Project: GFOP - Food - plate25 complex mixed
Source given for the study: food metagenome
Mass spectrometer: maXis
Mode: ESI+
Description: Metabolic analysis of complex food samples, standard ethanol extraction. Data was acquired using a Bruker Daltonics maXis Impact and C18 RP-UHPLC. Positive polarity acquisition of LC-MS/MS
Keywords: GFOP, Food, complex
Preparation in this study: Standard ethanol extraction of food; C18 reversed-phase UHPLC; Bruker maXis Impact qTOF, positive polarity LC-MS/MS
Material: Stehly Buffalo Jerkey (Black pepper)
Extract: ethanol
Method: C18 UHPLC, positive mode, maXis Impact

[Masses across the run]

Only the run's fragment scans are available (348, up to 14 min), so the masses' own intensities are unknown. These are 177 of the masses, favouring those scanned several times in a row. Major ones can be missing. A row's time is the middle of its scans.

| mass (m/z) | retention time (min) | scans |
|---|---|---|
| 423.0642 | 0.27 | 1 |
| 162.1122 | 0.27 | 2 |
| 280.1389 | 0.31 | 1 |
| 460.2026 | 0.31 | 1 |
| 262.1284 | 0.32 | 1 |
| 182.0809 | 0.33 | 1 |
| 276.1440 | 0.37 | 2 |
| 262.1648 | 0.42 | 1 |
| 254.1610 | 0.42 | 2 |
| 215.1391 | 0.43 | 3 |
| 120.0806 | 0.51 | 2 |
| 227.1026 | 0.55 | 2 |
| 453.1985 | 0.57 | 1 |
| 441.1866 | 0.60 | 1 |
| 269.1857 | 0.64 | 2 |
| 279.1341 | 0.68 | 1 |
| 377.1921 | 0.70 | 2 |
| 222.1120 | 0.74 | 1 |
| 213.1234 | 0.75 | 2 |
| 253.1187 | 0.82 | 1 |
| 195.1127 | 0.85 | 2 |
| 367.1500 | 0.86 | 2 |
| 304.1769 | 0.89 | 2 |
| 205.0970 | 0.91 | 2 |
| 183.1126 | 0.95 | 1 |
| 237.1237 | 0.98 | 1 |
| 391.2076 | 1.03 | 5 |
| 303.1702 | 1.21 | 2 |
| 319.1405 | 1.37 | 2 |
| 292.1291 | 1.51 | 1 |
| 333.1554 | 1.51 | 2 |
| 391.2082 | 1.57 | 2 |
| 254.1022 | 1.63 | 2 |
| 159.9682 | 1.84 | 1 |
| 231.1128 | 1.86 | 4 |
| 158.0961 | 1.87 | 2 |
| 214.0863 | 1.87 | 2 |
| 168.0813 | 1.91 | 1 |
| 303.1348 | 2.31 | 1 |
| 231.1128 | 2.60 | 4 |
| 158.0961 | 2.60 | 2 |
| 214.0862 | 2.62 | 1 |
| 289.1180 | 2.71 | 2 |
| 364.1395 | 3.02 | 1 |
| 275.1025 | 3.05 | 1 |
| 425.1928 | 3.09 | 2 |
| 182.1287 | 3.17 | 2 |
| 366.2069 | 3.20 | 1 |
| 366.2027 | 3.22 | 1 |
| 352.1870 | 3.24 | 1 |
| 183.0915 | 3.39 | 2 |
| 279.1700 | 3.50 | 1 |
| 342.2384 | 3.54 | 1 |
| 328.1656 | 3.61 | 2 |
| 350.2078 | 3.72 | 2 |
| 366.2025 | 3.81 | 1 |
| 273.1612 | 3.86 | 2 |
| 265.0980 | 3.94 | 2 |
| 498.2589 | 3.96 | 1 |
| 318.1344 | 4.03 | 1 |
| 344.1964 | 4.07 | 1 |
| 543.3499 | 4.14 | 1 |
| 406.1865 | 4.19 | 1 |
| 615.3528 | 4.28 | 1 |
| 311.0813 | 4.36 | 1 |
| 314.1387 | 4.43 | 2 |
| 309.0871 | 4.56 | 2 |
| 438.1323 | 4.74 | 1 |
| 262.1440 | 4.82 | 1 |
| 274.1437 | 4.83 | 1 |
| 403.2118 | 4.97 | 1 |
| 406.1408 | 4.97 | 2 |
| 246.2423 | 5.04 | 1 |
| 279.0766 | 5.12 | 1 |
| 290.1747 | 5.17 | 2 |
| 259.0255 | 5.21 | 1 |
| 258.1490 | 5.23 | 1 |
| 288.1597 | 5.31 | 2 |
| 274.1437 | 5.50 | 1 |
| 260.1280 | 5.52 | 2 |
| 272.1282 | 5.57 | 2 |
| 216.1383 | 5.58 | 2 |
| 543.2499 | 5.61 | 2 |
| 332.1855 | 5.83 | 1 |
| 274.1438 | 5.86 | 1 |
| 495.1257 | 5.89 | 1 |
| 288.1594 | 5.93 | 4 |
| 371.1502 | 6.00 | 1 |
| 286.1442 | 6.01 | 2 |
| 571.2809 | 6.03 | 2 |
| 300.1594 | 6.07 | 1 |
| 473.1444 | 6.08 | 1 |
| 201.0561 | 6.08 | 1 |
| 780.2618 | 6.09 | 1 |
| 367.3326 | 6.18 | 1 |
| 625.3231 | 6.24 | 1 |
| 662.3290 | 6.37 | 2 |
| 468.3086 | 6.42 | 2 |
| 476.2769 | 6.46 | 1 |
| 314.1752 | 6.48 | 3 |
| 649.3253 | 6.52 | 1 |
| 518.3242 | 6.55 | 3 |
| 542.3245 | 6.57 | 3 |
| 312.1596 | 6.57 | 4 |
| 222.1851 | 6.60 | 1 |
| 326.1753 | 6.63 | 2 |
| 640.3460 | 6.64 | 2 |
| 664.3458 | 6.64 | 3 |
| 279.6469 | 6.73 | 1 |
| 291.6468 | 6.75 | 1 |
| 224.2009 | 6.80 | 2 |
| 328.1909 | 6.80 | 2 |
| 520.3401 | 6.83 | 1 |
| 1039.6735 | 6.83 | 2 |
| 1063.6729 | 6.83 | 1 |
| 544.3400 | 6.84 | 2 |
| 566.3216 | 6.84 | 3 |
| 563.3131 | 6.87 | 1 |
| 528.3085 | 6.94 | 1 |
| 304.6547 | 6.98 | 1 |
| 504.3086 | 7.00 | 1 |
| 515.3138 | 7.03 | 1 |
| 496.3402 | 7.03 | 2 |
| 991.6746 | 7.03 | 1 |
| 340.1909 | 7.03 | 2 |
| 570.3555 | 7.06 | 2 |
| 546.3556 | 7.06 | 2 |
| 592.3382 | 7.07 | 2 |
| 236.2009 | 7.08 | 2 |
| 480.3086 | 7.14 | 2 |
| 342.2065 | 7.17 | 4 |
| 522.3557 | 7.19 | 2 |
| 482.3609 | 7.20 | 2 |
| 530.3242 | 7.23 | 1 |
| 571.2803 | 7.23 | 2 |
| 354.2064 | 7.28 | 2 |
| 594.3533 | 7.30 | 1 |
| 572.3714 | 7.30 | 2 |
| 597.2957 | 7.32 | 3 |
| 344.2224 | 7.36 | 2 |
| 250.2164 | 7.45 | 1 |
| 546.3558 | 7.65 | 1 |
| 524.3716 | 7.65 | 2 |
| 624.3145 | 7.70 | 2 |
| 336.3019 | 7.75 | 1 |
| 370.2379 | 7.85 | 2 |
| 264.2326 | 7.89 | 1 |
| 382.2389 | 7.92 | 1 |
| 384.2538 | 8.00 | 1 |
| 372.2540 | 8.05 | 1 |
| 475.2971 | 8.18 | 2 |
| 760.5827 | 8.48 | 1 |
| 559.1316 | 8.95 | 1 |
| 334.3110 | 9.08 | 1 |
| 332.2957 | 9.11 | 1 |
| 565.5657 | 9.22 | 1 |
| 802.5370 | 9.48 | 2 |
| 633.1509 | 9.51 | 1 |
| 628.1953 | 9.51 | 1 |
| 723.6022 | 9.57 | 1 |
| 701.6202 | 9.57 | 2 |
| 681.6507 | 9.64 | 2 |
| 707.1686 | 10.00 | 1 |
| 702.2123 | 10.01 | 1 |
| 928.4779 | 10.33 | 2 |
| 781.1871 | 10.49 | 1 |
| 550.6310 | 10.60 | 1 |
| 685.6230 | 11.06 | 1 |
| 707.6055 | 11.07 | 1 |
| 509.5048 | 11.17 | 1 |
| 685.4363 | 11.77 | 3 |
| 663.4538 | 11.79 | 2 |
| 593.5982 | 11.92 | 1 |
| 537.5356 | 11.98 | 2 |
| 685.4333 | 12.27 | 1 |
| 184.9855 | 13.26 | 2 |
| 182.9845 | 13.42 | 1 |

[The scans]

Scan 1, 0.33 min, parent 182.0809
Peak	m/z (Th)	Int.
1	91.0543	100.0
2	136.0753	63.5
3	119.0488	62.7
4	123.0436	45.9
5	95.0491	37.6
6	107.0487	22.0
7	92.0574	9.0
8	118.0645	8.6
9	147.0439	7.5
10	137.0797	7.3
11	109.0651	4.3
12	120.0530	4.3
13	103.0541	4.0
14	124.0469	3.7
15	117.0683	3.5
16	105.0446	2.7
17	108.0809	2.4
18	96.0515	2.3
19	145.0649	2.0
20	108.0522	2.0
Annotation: C9H11NO3, seen as [M+H]+. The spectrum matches Tyrosine, C(N)(Cc1ccc(O)cc1)C(=O)O (MSI level 2). A positional isomer or stereoisomer could give the same spectrum.
Annotated peaks:
147.0439 = C9H7O2+ loss of H2O + NH3
136.0753 = C8H10NO+ tyrosine immonium
123.0436 = C7H7O2+ loss of C2H5NO
119.0488 = C8H7O+ loss of CH5NO2
118.0645 = C8H8N+ loss of CH2O2 + H2O
109.0651 = C7H9O+ loss of C2H3NO2
107.0487 = C7H7O+ hydroxybenzyl
103.0541 = C8H7+ loss of CH5NO3
95.0491 = C6H7O+ loss of C3H5NO2
91.0543 = C7H7+ benzyl/tropylium

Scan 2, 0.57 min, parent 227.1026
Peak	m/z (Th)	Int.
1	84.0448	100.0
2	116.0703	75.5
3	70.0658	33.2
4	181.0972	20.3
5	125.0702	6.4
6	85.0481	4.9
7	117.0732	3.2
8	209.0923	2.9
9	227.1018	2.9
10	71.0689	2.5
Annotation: Level 2: PyroGlu-Pro | C10H14N2O4 | [M+H]+ | O=C1CCC(C(=O)N2CCCC2C(=O)O)N1.
Annotated peaks:
227.1018 = C10H15N2O4+ (precursor)
209.0923 = C10H13N2O3+ loss of H2O
181.0972 = C9H13N2O2+ loss of CH2O2
125.0702 = C6H9N2O+
116.0703 = C5H10NO2+
84.0448 = C4H6NO+
70.0658 = C4H8N+ pyrrolinium (proline/pyrrolidine immonium)

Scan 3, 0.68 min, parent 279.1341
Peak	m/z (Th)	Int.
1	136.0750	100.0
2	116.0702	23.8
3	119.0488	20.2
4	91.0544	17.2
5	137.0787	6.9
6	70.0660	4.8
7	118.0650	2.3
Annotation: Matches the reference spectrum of tyrosyl-proline. Formula C14H18N2O4, ion [M+H]+, structure NC(Cc1ccc(O)cc1)C(=O)N1CCCC1C(=O)O.
Annotated peaks:
136.0750 = C8H10NO+ tyrosine immonium
119.0488 = C8H7O+
118.0650 = C8H8N+
116.0702 = C5H10NO2+
91.0544 = C7H7+ benzyl/tropylium
70.0660 = C4H8N+ pyrrolinium (proline/pyrrolidine immonium)

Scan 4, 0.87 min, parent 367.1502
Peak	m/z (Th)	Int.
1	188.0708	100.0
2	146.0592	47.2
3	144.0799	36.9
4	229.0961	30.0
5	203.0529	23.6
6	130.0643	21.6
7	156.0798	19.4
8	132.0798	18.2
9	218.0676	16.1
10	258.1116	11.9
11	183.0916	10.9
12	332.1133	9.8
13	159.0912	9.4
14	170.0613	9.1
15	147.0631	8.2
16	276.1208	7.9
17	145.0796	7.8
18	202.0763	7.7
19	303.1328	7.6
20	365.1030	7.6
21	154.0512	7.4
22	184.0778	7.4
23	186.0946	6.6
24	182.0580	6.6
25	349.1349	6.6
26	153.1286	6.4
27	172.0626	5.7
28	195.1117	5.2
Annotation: C17H22N2O7, [M+H]+: 1-beta-D-Glucopyranosyl-L-tryptophan or an isomer (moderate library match). NC(Cc1cn(C2OC(CO)C(O)C(O)C2O)c2ccccc12)C(=O)O.
Annotated peaks:
332.1133 = C17H18NO6+ loss of H2O + NH3
303.1328 = C16H19N2O4+ loss of CH2O2 + H2O
258.1116 = C15H16NO3+
229.0961 = C13H13N2O2+
218.0676 = C11H10N2O3+•
188.0708 = C11H10NO2+
183.0916 = C12H11N2+
159.0912 = C10H11N2+
156.0798 = C11H10N+
146.0592 = C9H8NO+
144.0799 = C10H10N+
132.0798 = C9H10N+
130.0643 = C9H8N+

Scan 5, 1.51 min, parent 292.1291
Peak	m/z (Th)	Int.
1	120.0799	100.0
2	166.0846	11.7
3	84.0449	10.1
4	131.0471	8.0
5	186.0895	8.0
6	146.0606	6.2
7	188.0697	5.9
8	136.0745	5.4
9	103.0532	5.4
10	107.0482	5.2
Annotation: Tentatively NC(CO)C(=O)NC(Cc1c[nH]c2ccccc12)C(=O)O or a related isomer (C14H17N3O4, [M+H]+). Class: Carboxylic acids and derivatives. This scan alone may not settle the call.
Annotated peaks:
188.0697 = C11H10NO2+
146.0606 = C9H8NO+
136.0745 = C8H10NO+
120.0799 = C8H10N+
107.0482 = C7H7O+
103.0532 = C8H7+
84.0449 = C4H6NO+

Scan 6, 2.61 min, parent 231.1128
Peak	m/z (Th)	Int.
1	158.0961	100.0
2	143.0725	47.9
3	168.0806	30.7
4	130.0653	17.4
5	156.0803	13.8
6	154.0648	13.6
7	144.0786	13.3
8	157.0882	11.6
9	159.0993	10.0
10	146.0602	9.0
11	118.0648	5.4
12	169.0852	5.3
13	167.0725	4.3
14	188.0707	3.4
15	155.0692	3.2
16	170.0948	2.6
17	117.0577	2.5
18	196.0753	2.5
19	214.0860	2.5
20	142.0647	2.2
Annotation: [M+H]+ of Tetrahydroharman-3-carboxylic acid (C13H14N2O2); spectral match. CC1NC(C(=O)O)Cc2c1[nH]c1ccccc21.
Annotated peaks:
214.0860 = C13H12NO2+ loss of NH3
196.0753 = C13H10NO+ loss of H2O + NH3
188.0707 = C11H10NO2+ loss of C2H5N
168.0806 = C12H10N+ loss of CH5NO2
158.0961 = C11H12N+ loss of C2H3NO2
157.0882 = C11H11N+•
156.0803 = C11H10N+ loss of C2H5NO2
154.0648 = C11H8N+ loss of C2H7NO2
146.0602 = C9H8NO+ loss of C4H7NO
143.0725 = C10H9N+•
142.0647 = C10H8N+ loss of C3H7NO2
130.0653 = C9H8N+ indolylmethyl (quinolinium)
118.0648 = C8H8N+

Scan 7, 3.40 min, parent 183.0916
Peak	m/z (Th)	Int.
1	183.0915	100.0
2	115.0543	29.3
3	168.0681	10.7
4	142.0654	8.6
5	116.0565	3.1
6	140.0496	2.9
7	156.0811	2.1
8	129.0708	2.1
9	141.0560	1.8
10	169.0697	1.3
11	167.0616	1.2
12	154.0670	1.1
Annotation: [M+H]+ of C12H10N2: Harman, Cc1nccc2c1[nH]c1ccccc12. Class: Harmala alkaloids.
Annotated peaks:
183.0915 = C12H11N2+ (precursor)
168.0681 = C11H8N2+•
156.0811 = C11H10N+ loss of HCN
142.0654 = C10H8N+ loss of C2H3N
140.0496 = C10H6N+ loss of C2H5N
115.0543 = C9H7+ loss of C3H4N2
Chance of each structure for C12H10N2 [M+H]+:
Harman, Cc1nccc2c1[nH]c1ccccc12 (93%)
something else (7%)

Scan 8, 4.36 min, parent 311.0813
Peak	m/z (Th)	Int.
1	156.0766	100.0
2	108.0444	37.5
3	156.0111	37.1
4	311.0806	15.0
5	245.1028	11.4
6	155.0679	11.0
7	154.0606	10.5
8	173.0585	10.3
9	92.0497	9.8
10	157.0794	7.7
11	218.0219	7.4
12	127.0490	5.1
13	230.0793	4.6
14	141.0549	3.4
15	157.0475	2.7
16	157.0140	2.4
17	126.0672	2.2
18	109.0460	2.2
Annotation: [M+H]+ of C12H14N4O4S, probably Sulfadimethoxine, COc1cc(NS(=O)(=O)c2ccc(N)cc2)nc(OC)n1.
Annotated peaks:
311.0806 = C12H15N4O4S+ (precursor)
245.1028 = C12H13N4O2+ loss of H2O2S
218.0219 = C6H8N3O4S+ loss of C6H7N
156.0766 = C6H10N3O2+
156.0111 = C6H6NO2S+
155.0679 = C6H9N3O2+•
154.0606 = C6H8N3O2+
127.0490 = C5H7N2O2+
108.0444 = C6H6NO+
92.0497 = C6H6N+
Chance of each structure for C12H14N4O4S [M+H]+:
Sulfadimethoxine, COc1cc(NS(=O)(=O)c2ccc(N)cc2)nc(OC)n1 (79%)
sulphamoprine, COc1cc(OC)nc(NS(=O)(=O)c2ccc(N)cc2)n1 (9%)
Sulfadoxine, COc1ncnc(NS(=O)(=O)c2ccc(N)cc2)c1OC (5%)
something else (7%)

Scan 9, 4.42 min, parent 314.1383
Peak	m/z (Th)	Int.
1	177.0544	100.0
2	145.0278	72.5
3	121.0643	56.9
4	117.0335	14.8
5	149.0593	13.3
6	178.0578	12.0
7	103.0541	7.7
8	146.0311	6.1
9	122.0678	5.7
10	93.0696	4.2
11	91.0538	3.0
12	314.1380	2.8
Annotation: C18H19NO4, seen as [M+H]+. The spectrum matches feruloyltyramine, COc1cc(C=CC(=O)NCCc2ccc(O)cc2)ccc1O (MSI level 2).
Annotated peaks:
314.1380 = C18H20NO4+ (precursor)
177.0544 = C10H9O3+ feruloyl acylium
149.0593 = C9H9O2+
145.0278 = C9H5O2+
121.0643 = C8H9O+
117.0335 = C8H5O+
103.0541 = C8H7+
93.0696 = C7H9+
91.0538 = C7H7+ benzyl/tropylium

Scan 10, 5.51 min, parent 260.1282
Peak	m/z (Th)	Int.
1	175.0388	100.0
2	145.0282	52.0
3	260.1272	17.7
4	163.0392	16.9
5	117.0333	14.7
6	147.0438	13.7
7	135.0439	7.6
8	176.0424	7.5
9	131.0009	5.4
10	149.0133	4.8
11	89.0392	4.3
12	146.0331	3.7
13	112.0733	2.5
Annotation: [M+H]+ of Ilepcimide (C15H17NO3); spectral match. O=C(C=Cc1ccc2c(c1)OCO2)N1CCCCC1.
Annotated peaks:
260.1272 = C15H18NO3+ (precursor)
175.0388 = C10H7O3+ loss of C5H11N
163.0392 = C9H7O3+ caffeoyl acylium
147.0438 = C9H7O2+ coumaroyl acylium
145.0282 = C9H5O2+
135.0439 = C8H7O2+
117.0333 = C8H5O+
89.0392 = C7H5+

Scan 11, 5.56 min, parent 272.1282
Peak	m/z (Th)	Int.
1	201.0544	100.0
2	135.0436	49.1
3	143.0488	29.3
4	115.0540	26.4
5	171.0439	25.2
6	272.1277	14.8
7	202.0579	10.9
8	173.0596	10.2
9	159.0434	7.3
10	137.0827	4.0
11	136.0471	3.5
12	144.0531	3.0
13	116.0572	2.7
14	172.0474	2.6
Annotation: Putatively Piperyline (C16H17NO3, [M+H]+): c12ccc(C=CC=CC(=O)N3CCCC3)cc1OCO2 A positional isomer or stereoisomer could give the same spectrum.
Annotated peaks:
272.1277 = C16H18NO3+ (precursor)
201.0544 = C12H9O3+ loss of C4H9N
173.0596 = C11H9O2+ loss of C5H9NO
171.0439 = C11H7O2+
159.0434 = C10H7O2+
143.0488 = C10H7O+
135.0436 = C8H7O2+
115.0540 = C9H7+

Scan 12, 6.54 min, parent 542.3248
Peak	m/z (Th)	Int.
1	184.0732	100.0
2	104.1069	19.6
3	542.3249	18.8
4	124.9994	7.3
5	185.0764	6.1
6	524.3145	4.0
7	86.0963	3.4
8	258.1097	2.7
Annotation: Lipid: LPC 20:5 (C28H48NO7P, [M+H]+). The chain is known only by its carbons and double bonds.
Annotated peaks:
542.3249 = C28H49NO7P+ (precursor)
524.3145 = C28H47NO6P+ loss of H2O
184.0732 = C5H15NO4P+
124.9994 = C2H6O4P+
104.1069 = C5H14NO+

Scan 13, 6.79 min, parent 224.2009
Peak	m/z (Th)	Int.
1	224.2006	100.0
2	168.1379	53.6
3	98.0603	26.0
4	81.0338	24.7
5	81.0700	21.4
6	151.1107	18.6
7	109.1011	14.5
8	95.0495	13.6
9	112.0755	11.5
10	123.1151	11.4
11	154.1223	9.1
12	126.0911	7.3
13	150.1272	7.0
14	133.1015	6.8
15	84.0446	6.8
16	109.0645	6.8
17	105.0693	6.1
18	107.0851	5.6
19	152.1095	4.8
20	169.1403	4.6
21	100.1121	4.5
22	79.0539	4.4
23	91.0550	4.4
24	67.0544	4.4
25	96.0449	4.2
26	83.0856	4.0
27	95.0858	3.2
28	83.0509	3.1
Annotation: Likely the lipid FA 10:2 amide of isobutylamine (C14H25NO, [M+H]+).
Annotated peaks:
224.2006 = C14H26NO+ (precursor)
168.1379 = C10H18NO+ loss of C4H8
154.1223 = C9H16NO+ loss of C5H10
151.1107 = C10H15O+ loss of C4H11N
150.1272 = C10H16N+ loss of C4H10O
126.0911 = C7H12NO+ loss of C7H14
112.0755 = C6H10NO+
109.1011 = C8H13+
109.0645 = C7H9O+
107.0851 = C8H11+
105.0693 = C8H9+
100.1121 = C6H14N+
98.0603 = C5H8NO+
96.0449 = C5H6NO+
95.0858 = C7H11+
95.0495 = C6H7O+
91.0550 = C7H7+
84.0446 = C4H6NO+
83.0856 = C6H11+
81.0700 = C6H9+
81.0338 = C5H5O+
79.0539 = C6H7+
67.0544 = C5H7+

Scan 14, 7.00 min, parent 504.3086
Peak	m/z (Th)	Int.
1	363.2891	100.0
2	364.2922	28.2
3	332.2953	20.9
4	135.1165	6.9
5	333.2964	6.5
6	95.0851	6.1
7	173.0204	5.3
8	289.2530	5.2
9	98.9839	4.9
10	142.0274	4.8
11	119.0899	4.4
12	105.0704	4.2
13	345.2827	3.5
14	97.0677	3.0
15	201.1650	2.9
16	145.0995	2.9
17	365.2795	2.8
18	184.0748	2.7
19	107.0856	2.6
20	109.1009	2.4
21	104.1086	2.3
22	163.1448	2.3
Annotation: Fragments are those of a lysophosphatidylethanolamine. Mass fits LPE 20:3, C25H46NO7P, as [M+H]+. Double-bond position and branching are not determined.
Annotated peaks:
363.2891 = C23H39O3+
332.2953 = C22H38NO+
289.2530 = C20H33O+
173.0204 = C3H10O6P+
135.1165 = C10H15+
105.0704 = C8H9+
98.9839 = H4O4P+
95.0851 = C7H11+

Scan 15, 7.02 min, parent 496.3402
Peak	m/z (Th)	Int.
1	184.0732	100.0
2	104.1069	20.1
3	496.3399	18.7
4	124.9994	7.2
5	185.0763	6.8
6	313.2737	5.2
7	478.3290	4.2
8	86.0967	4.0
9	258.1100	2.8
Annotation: LPC 16:0, C24H50NO7P, [M+H]+; lysophosphatidylcholine by its class-specific fragments.
Annotated peaks:
496.3399 = C24H51NO7P+ (precursor)
478.3290 = C24H49NO6P+ loss of H2O
313.2737 = C19H37O3+
184.0732 = C5H15NO4P+
124.9994 = C2H6O4P+
104.1069 = C5H14NO+

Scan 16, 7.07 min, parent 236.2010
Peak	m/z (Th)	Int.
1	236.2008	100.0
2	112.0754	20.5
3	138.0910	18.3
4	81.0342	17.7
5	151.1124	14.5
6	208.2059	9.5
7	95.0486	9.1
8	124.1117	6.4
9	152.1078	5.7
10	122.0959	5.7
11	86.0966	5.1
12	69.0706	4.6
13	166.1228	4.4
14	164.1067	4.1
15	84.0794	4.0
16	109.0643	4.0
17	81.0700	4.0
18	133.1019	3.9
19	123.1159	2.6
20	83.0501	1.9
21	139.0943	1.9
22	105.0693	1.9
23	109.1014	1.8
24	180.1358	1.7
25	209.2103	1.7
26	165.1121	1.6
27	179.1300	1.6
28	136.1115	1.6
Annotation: Likely the lipid FA 10:2 amide of piperidine (C15H25NO, [M+H]+).
Annotated peaks:
236.2008 = C15H26NO+ (precursor)
208.2059 = C14H26N+ loss of CO
166.1228 = C10H16NO+ loss of C5H10
164.1067 = C10H14NO+ loss of C5H12
151.1124 = C10H15O+ loss of C5H11N
138.0910 = C8H12NO+ loss of C7H14
136.1115 = C9H14N+
133.1019 = C10H13+
124.1117 = C8H14N+
123.1159 = C9H15+
122.0959 = C8H12N+
112.0754 = C6H10NO+
109.1014 = C8H13+
109.0643 = C7H9O+
105.0693 = C8H9+
95.0486 = C6H7O+
86.0966 = C5H12N+
81.0700 = C6H9+
81.0342 = C5H5O+
69.0706 = C5H9+

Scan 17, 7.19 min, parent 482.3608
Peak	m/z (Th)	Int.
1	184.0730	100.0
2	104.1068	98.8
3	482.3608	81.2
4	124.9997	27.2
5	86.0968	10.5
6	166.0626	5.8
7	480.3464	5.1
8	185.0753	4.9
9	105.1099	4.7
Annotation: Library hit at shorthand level: LPC O-16:0 | C24H52NO6P | [M+H]+. Branching and the place of the chain on the backbone are not determined.
Annotated peaks:
482.3608 = C24H53NO6P+ (precursor)
184.0730 = C5H15NO4P+
166.0626 = C5H13NO3P+
124.9997 = C2H6O4P+
104.1068 = C5H14NO+
86.0968 = C5H12N+

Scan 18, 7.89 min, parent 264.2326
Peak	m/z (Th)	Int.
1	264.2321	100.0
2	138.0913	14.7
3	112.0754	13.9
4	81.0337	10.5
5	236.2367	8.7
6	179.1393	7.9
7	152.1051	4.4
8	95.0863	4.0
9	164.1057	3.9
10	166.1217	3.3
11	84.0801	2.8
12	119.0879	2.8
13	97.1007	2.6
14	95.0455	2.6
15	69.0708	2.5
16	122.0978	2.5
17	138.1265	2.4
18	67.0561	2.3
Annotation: Tentatively the lipid FA 12:2 amide of piperidine (C17H29NO, [M+H]+).
Annotated peaks:
264.2321 = C17H30NO+ (precursor)
236.2367 = C16H30N+ loss of CO
166.1217 = C10H16NO+ loss of C7H14
138.0913 = C8H12NO+
112.0754 = C6H10NO+
97.1007 = C7H13+
95.0863 = C7H11+
84.0801 = C5H10N+
81.0337 = C5H5O+

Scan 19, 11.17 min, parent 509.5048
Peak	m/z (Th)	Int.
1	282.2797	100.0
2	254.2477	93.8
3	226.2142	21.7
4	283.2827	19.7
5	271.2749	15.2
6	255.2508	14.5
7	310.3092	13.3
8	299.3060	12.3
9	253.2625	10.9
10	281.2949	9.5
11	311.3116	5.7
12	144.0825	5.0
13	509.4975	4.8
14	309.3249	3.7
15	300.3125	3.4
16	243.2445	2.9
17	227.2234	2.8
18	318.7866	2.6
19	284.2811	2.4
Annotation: Tentatively N-[2-(tetradecanoylamino)ethyl]hexadecanamide, CCCCCCCCCCCCCCCC(=O)NCCNC(=O)CCCCCCCCCCCCC or a related isomer (C32H64N2O2, [M+H]+). Class: Fatty Acyls.
Annotated peaks:
509.4975 = C32H65N2O2+ (precursor)
310.3092 = C20H40NO+
299.3060 = C18H39N2O+
282.2797 = C18H36NO+
281.2949 = C18H37N2+
271.2749 = C16H35N2O+
254.2477 = C16H32NO+
253.2625 = C16H33N2+

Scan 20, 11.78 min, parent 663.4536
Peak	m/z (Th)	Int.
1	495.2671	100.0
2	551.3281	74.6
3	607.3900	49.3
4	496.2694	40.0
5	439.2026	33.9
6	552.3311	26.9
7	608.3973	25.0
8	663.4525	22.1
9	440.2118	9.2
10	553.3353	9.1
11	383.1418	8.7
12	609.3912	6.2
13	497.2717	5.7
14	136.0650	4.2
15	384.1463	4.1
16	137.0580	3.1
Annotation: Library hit: Tris(2,4-di-tert-butylphenyl)phosphate; C42H63O4P; [M+H]+; CC(C)(C)c1ccc(OP(=O)(Oc2ccc(C(C)(C)C)cc2C(C)(C)C)Oc2ccc(C(C)(C)C)cc2C(C)(C)C)c(C(C)(C)C)c1. A positional isomer or stereoisomer could give the same spectrum.
Annotated peaks:
663.4525 = C42H64O4P+ (precursor)
608.3973 = C38H57O4P+•
607.3900 = C38H56O4P+ loss of C4H8
551.3281 = C34H48O4P+
439.2026 = C26H32O4P+

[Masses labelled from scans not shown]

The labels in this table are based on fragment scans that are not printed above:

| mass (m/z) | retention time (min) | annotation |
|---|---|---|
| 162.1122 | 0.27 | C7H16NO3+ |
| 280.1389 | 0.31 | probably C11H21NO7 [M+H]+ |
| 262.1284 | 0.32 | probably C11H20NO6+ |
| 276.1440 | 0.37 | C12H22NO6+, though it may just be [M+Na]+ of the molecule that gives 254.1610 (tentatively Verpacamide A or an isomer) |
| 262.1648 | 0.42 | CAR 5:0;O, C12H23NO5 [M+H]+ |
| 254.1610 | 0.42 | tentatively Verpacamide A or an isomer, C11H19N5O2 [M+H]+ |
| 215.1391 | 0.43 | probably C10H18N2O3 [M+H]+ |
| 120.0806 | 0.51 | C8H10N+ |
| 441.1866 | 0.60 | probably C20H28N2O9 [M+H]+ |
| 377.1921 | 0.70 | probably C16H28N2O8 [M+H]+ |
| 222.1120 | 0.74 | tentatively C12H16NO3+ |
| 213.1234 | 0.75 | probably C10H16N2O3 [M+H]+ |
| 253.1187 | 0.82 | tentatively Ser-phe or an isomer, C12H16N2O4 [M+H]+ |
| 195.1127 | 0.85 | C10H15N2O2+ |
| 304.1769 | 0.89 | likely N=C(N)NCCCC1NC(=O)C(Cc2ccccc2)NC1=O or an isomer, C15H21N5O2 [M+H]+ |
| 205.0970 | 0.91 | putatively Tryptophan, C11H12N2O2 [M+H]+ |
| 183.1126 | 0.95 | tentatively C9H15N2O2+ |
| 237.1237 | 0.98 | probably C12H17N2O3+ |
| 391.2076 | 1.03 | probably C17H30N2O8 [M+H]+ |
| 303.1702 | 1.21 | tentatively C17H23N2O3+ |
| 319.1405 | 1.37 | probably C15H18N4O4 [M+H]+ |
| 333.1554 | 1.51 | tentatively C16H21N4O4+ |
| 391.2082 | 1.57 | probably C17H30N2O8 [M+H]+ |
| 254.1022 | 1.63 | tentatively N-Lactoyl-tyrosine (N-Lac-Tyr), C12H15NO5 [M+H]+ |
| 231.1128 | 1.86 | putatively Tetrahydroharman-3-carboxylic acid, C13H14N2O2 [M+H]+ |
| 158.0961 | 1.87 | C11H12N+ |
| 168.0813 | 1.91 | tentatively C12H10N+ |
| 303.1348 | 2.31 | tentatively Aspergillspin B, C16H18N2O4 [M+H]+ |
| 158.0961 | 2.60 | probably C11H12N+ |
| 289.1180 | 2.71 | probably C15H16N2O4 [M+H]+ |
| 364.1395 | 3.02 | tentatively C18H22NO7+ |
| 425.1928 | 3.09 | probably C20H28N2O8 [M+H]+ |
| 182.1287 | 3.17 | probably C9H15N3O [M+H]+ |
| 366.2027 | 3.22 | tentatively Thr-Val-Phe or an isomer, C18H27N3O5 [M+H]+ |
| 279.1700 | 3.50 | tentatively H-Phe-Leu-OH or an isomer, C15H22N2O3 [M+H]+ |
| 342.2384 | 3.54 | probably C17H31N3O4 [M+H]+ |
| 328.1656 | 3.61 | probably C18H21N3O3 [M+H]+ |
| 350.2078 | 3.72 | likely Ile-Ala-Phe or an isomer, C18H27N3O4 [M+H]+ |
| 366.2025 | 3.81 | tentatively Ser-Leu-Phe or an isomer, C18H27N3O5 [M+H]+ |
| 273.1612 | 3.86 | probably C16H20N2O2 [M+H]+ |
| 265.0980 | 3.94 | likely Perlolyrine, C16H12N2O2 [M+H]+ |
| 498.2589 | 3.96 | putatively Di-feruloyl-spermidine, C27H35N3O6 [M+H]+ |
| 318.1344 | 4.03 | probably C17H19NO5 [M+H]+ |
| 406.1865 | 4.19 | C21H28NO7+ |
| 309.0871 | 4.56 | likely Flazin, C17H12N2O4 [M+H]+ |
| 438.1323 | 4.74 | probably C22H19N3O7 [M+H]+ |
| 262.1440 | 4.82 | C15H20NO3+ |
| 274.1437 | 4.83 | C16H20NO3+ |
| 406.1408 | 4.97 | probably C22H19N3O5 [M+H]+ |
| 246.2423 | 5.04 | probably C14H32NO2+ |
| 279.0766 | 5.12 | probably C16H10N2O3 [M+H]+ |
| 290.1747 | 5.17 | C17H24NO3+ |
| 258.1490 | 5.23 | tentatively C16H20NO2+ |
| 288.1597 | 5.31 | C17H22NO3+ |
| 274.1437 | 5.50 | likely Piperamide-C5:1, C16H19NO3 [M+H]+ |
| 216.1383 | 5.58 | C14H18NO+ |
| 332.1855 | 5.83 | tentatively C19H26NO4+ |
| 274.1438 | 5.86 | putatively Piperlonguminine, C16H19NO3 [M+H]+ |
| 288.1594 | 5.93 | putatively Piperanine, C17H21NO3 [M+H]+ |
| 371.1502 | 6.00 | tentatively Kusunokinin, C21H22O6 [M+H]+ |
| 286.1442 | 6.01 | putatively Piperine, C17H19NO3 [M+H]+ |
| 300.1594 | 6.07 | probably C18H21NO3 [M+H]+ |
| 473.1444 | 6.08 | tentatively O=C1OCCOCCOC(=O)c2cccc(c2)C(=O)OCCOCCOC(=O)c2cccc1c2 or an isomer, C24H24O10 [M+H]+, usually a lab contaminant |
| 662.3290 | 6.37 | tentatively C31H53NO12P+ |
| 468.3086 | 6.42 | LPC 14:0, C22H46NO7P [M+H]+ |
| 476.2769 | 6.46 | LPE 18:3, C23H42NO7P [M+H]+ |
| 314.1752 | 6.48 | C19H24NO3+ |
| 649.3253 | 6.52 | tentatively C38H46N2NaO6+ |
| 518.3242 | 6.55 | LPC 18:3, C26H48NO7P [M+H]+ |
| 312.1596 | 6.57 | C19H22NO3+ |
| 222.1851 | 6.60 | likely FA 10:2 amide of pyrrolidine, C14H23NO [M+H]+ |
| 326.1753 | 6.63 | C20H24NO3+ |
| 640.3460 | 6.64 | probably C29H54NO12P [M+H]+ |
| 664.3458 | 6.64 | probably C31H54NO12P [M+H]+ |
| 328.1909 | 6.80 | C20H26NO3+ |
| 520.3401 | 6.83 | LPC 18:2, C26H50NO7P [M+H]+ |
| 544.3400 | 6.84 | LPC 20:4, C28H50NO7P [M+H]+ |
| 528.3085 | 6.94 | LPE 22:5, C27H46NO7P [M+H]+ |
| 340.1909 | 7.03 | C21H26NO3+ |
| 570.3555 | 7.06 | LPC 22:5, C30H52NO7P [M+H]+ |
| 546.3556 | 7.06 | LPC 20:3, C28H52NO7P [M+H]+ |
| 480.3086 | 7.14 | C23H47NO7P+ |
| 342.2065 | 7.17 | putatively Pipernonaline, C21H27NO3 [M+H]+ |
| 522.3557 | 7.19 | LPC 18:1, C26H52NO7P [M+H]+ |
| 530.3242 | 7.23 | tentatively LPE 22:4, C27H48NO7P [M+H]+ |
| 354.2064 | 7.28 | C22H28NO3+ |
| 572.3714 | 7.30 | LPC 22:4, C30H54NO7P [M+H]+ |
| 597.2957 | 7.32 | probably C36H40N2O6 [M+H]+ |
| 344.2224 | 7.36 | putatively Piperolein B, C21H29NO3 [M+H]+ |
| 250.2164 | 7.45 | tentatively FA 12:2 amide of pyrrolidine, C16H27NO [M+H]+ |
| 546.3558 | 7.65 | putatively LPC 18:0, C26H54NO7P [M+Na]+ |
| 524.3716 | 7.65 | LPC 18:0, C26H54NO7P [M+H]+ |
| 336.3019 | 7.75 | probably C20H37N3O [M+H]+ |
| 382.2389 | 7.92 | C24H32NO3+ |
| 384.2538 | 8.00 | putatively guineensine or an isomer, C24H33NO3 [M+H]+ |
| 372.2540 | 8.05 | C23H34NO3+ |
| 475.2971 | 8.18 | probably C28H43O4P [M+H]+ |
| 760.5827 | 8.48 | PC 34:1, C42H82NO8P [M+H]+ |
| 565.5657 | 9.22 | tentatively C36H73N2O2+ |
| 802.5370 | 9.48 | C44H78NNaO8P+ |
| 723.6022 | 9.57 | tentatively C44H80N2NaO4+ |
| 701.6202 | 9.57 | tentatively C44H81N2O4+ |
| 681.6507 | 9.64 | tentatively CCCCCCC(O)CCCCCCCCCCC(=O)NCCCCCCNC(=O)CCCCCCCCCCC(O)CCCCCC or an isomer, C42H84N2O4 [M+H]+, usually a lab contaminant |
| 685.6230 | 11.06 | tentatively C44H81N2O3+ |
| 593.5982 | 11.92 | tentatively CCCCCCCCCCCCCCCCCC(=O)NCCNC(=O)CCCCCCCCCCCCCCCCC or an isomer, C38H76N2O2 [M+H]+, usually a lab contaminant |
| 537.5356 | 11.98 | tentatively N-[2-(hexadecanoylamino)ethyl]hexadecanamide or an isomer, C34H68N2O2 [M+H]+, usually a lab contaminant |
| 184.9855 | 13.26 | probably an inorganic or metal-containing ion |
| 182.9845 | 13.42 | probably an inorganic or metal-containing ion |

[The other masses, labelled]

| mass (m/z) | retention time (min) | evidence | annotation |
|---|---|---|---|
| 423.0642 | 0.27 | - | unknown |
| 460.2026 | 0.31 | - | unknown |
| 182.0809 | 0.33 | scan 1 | putatively Tyrosine, C9H11NO3 [M+H]+ |
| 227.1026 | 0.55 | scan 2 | putatively PyroGlu-Pro, C10H14N2O4 [M+H]+ |
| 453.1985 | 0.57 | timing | probably [2M+H]+ of the molecule that gives 227.1026 (putatively PyroGlu-Pro) |
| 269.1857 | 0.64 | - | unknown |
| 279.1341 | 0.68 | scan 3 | putatively tyrosyl-proline, C14H18N2O4 [M+H]+ |
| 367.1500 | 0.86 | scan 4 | tentatively 1-beta-D-Glucopyranosyl-L-tryptophan or an isomer, C17H22N2O7 [M+H]+ |
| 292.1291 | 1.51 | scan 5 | tentatively NC(CO)C(=O)NC(Cc1c[nH]c2ccccc12)C(=O)O or an isomer, C14H17N3O4 [M+H]+ |
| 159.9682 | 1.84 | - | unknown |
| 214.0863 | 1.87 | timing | probably [M+H-NH3]+ of the molecule that gives 231.1128 (putatively Tetrahydroharman-3-carboxylic acid) |
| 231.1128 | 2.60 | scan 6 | putatively Tetrahydroharman-3-carboxylic acid, C13H14N2O2 [M+H]+ |
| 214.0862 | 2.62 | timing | probably [M+H-NH3]+ of the molecule that gives 231.1128 (putatively Tetrahydroharman-3-carboxylic acid) |
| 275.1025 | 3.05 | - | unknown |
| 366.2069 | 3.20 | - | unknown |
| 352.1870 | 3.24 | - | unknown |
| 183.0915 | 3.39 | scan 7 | Harman, C12H10N2 [M+H]+ |
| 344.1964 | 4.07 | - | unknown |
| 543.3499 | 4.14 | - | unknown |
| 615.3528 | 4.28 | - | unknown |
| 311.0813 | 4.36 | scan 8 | likely Sulfadimethoxine, C12H14N4O4S [M+H]+, often an added standard |
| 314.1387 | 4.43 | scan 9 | putatively feruloyltyramine, C18H19NO4 [M+H]+ |
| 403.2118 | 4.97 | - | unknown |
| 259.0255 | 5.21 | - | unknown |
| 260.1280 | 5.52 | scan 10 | putatively Ilepcimide, C15H17NO3 [M+H]+ |
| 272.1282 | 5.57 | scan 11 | putatively Piperyline, C16H17NO3 [M+H]+ |
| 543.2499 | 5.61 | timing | probably [2M+H]+ of the molecule that gives 272.1282 (putatively Piperyline) |
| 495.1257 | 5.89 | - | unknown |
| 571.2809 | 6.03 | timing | probably [2M+H]+ of the molecule that gives 286.1442 (putatively Piperine) |
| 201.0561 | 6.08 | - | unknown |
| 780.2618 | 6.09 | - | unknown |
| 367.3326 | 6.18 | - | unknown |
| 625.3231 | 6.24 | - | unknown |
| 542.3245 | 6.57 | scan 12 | LPC 20:5, C28H48NO7P [M+H]+ |
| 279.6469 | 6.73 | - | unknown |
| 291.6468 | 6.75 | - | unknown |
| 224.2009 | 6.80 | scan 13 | likely FA 10:2 amide of isobutylamine, C14H25NO [M+H]+ |
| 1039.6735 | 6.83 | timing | probably [2M+H]+ of the molecule that gives 520.3401 (LPC 18:2) |
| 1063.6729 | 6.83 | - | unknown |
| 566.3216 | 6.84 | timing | probably [M+Na]+ of the molecule that gives 544.3400 (LPC 20:4) |
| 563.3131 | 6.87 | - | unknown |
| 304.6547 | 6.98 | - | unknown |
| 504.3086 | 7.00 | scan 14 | LPE 20:3, C25H46NO7P [M+H]+ |
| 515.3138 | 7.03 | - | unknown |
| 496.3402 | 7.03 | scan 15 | LPC 16:0, C24H50NO7P [M+H]+ |
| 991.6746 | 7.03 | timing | probably [2M+H]+ of the molecule that gives 496.3402 (LPC 16:0) |
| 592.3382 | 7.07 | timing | probably [M+Na]+ of the molecule that gives 570.3555 (LPC 22:5) |
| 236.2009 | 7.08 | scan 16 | likely FA 10:2 amide of piperidine, C15H25NO [M+H]+ |
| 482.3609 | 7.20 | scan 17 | putatively LPC O-16:0, C24H52NO6P [M+H]+ |
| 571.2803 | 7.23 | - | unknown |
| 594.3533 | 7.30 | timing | probably [M+Na]+ of the molecule that gives 572.3714 (LPC 22:4) |
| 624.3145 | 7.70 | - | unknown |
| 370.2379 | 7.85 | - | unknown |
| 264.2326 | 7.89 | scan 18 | tentatively FA 12:2 amide of piperidine, C17H29NO [M+H]+ |
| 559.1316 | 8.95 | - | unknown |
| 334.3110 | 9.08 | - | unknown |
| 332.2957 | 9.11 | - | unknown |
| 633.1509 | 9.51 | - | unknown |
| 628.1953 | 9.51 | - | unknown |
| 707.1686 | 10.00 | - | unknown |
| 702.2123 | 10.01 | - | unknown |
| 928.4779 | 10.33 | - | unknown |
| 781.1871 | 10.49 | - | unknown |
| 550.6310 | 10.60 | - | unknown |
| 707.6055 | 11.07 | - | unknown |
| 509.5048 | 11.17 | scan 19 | tentatively N-[2-(tetradecanoylamino)ethyl]hexadecanamide or an isomer, C32H64N2O2 [M+H]+, usually a lab contaminant |
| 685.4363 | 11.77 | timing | probably [M+Na]+ of the molecule that gives 663.4538 (putatively Tris(2,4-di-tert-butylphenyl)phosphate), usually a lab contaminant |
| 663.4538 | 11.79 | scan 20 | putatively Tris(2,4-di-tert-butylphenyl)phosphate, C42H63O4P [M+H]+, usually a lab contaminant |
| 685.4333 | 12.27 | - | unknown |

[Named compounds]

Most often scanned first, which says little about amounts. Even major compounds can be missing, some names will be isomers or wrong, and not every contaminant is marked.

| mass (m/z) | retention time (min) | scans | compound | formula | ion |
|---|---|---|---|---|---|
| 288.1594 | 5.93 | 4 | putatively Piperanine | C17H21NO3 | [M+H]+ |
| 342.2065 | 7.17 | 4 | putatively Pipernonaline | C21H27NO3 | [M+H]+ |
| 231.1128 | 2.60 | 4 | putatively Tetrahydroharman-3-carboxylic acid | C13H14N2O2 | [M+H]+ |
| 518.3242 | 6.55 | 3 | LPC 18:3 | C26H48NO7P | [M+H]+ |
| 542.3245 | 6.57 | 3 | LPC 20:5 | C28H48NO7P | [M+H]+ |
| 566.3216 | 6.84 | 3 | LPC 20:4 | C28H50NO7P | probably [M+Na]+ |
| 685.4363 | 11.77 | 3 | putatively Tris(2,4-di-tert-butylphenyl)phosphate, usually a lab contaminant | C42H63O4P | probably [M+Na]+ |
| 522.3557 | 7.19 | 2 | LPC 18:1 | C26H52NO7P | [M+H]+ |
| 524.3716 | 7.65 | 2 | LPC 18:0 | C26H54NO7P | [M+H]+ |
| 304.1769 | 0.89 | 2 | likely N=C(N)NCCCC1NC(=O)C(Cc2ccccc2)NC1=O or an isomer | C15H21N5O2 | [M+H]+ |
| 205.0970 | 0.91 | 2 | putatively Tryptophan | C11H12N2O2 | [M+H]+ |
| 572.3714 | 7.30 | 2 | LPC 22:4 | C30H54NO7P | [M+H]+ |
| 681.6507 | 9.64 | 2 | tentatively CCCCCCC(O)CCCCCCCCCCC(=O)NCCCCCCNC(=O)CCCCCCCCCCC(O)CCCCCC or an isomer, usually a lab contaminant | C42H84N2O4 | [M+H]+ |
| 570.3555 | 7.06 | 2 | LPC 22:5 | C30H52NO7P | [M+H]+ |
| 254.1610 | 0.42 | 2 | tentatively Verpacamide A or an isomer | C11H19N5O2 | [M+H]+ |
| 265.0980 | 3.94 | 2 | likely Perlolyrine | C16H12N2O2 | [M+H]+ |
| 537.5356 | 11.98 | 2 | tentatively N-[2-(hexadecanoylamino)ethyl]hexadecanamide or an isomer, usually a lab contaminant | C34H68N2O2 | [M+H]+ |
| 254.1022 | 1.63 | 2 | tentatively N-Lactoyl-tyrosine (N-Lac-Tyr) | C12H15NO5 | [M+H]+ |
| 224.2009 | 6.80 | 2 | likely FA 10:2 amide of isobutylamine | C14H25NO | [M+H]+ |
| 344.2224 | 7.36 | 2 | putatively Piperolein B | C21H29NO3 | [M+H]+ |
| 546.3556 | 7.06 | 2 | LPC 20:3 | C28H52NO7P | [M+H]+ |
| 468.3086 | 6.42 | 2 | LPC 14:0 | C22H46NO7P | [M+H]+ |
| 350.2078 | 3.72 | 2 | likely Ile-Ala-Phe or an isomer | C18H27N3O4 | [M+H]+ |
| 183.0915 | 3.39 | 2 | Harman | C12H10N2 | [M+H]+ |
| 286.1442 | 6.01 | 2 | putatively Piperine | C17H19NO3 | [M+H]+ |
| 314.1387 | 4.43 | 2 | putatively feruloyltyramine | C18H19NO4 | [M+H]+ |
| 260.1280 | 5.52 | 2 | putatively Ilepcimide | C15H17NO3 | [M+H]+ |
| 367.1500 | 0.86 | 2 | tentatively 1-beta-D-Glucopyranosyl-L-tryptophan or an isomer | C17H22N2O7 | [M+H]+ |
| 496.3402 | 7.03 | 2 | LPC 16:0 | C24H50NO7P | [M+H]+ |
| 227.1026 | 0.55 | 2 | putatively PyroGlu-Pro | C10H14N2O4 | [M+H]+ |
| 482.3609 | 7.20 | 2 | putatively LPC O-16:0 | C24H52NO6P | [M+H]+ |
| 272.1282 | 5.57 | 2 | putatively Piperyline | C16H17NO3 | [M+H]+ |
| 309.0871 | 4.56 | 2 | likely Flazin | C17H12N2O4 | [M+H]+ |
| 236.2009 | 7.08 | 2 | likely FA 10:2 amide of piperidine | C15H25NO | [M+H]+ |
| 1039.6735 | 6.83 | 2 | LPC 18:2 | C26H50NO7P | probably [2M+H]+ |
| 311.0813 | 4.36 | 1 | likely Sulfadimethoxine, often an added standard | C12H14N4O4S | [M+H]+ |
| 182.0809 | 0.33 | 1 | putatively Tyrosine | C9H11NO3 | [M+H]+ |
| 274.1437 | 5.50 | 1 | likely Piperamide-C5:1 | C16H19NO3 | [M+H]+ |
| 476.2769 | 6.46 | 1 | LPE 18:3 | C23H42NO7P | [M+H]+ |
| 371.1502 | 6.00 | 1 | tentatively Kusunokinin | C21H22O6 | [M+H]+ |
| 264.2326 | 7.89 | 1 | tentatively FA 12:2 amide of piperidine | C17H29NO | [M+H]+ |
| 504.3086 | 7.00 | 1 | LPE 20:3 | C25H46NO7P | [M+H]+ |
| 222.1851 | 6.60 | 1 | likely FA 10:2 amide of pyrrolidine | C14H23NO | [M+H]+ |
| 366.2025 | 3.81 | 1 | tentatively Ser-Leu-Phe or an isomer | C18H27N3O5 | [M+H]+ |
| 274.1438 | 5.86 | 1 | putatively Piperlonguminine | C16H19NO3 | [M+H]+ |
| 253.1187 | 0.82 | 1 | tentatively Ser-phe or an isomer | C12H16N2O4 | [M+H]+ |
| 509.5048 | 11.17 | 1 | tentatively N-[2-(tetradecanoylamino)ethyl]hexadecanamide or an isomer, usually a lab contaminant | C32H64N2O2 | [M+H]+ |
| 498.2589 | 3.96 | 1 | putatively Di-feruloyl-spermidine | C27H35N3O6 | [M+H]+ |
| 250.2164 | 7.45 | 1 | tentatively FA 12:2 amide of pyrrolidine | C16H27NO | [M+H]+ |
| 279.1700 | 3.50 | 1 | tentatively H-Phe-Leu-OH or an isomer | C15H22N2O3 | [M+H]+ |
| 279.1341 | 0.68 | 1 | putatively tyrosyl-proline | C14H18N2O4 | [M+H]+ |
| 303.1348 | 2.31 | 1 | tentatively Aspergillspin B | C16H18N2O4 | [M+H]+ |
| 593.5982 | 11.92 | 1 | tentatively CCCCCCCCCCCCCCCCCC(=O)NCCNC(=O)CCCCCCCCCCCCCCCCC or an isomer, usually a lab contaminant | C38H76N2O2 | [M+H]+ |
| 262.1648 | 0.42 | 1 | CAR 5:0;O | C12H23NO5 | [M+H]+ |
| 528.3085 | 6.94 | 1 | LPE 22:5 | C27H46NO7P | [M+H]+ |
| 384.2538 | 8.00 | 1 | putatively guineensine or an isomer | C24H33NO3 | [M+H]+ |
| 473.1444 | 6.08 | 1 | tentatively O=C1OCCOCCOC(=O)c2cccc(c2)C(=O)OCCOCCOC(=O)c2cccc1c2 or an isomer, usually a lab contaminant | C24H24O10 | [M+H]+ |
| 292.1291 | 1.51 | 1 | tentatively NC(CO)C(=O)NC(Cc1c[nH]c2ccccc12)C(=O)O or an isomer | C14H17N3O4 | [M+H]+ |
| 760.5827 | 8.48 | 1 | PC 34:1 | C42H82NO8P | [M+H]+ |
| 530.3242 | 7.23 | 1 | tentatively LPE 22:4 | C27H48NO7P | [M+H]+ |
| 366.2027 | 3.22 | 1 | tentatively Thr-Val-Phe or an isomer | C18H27N3O5 | [M+H]+ |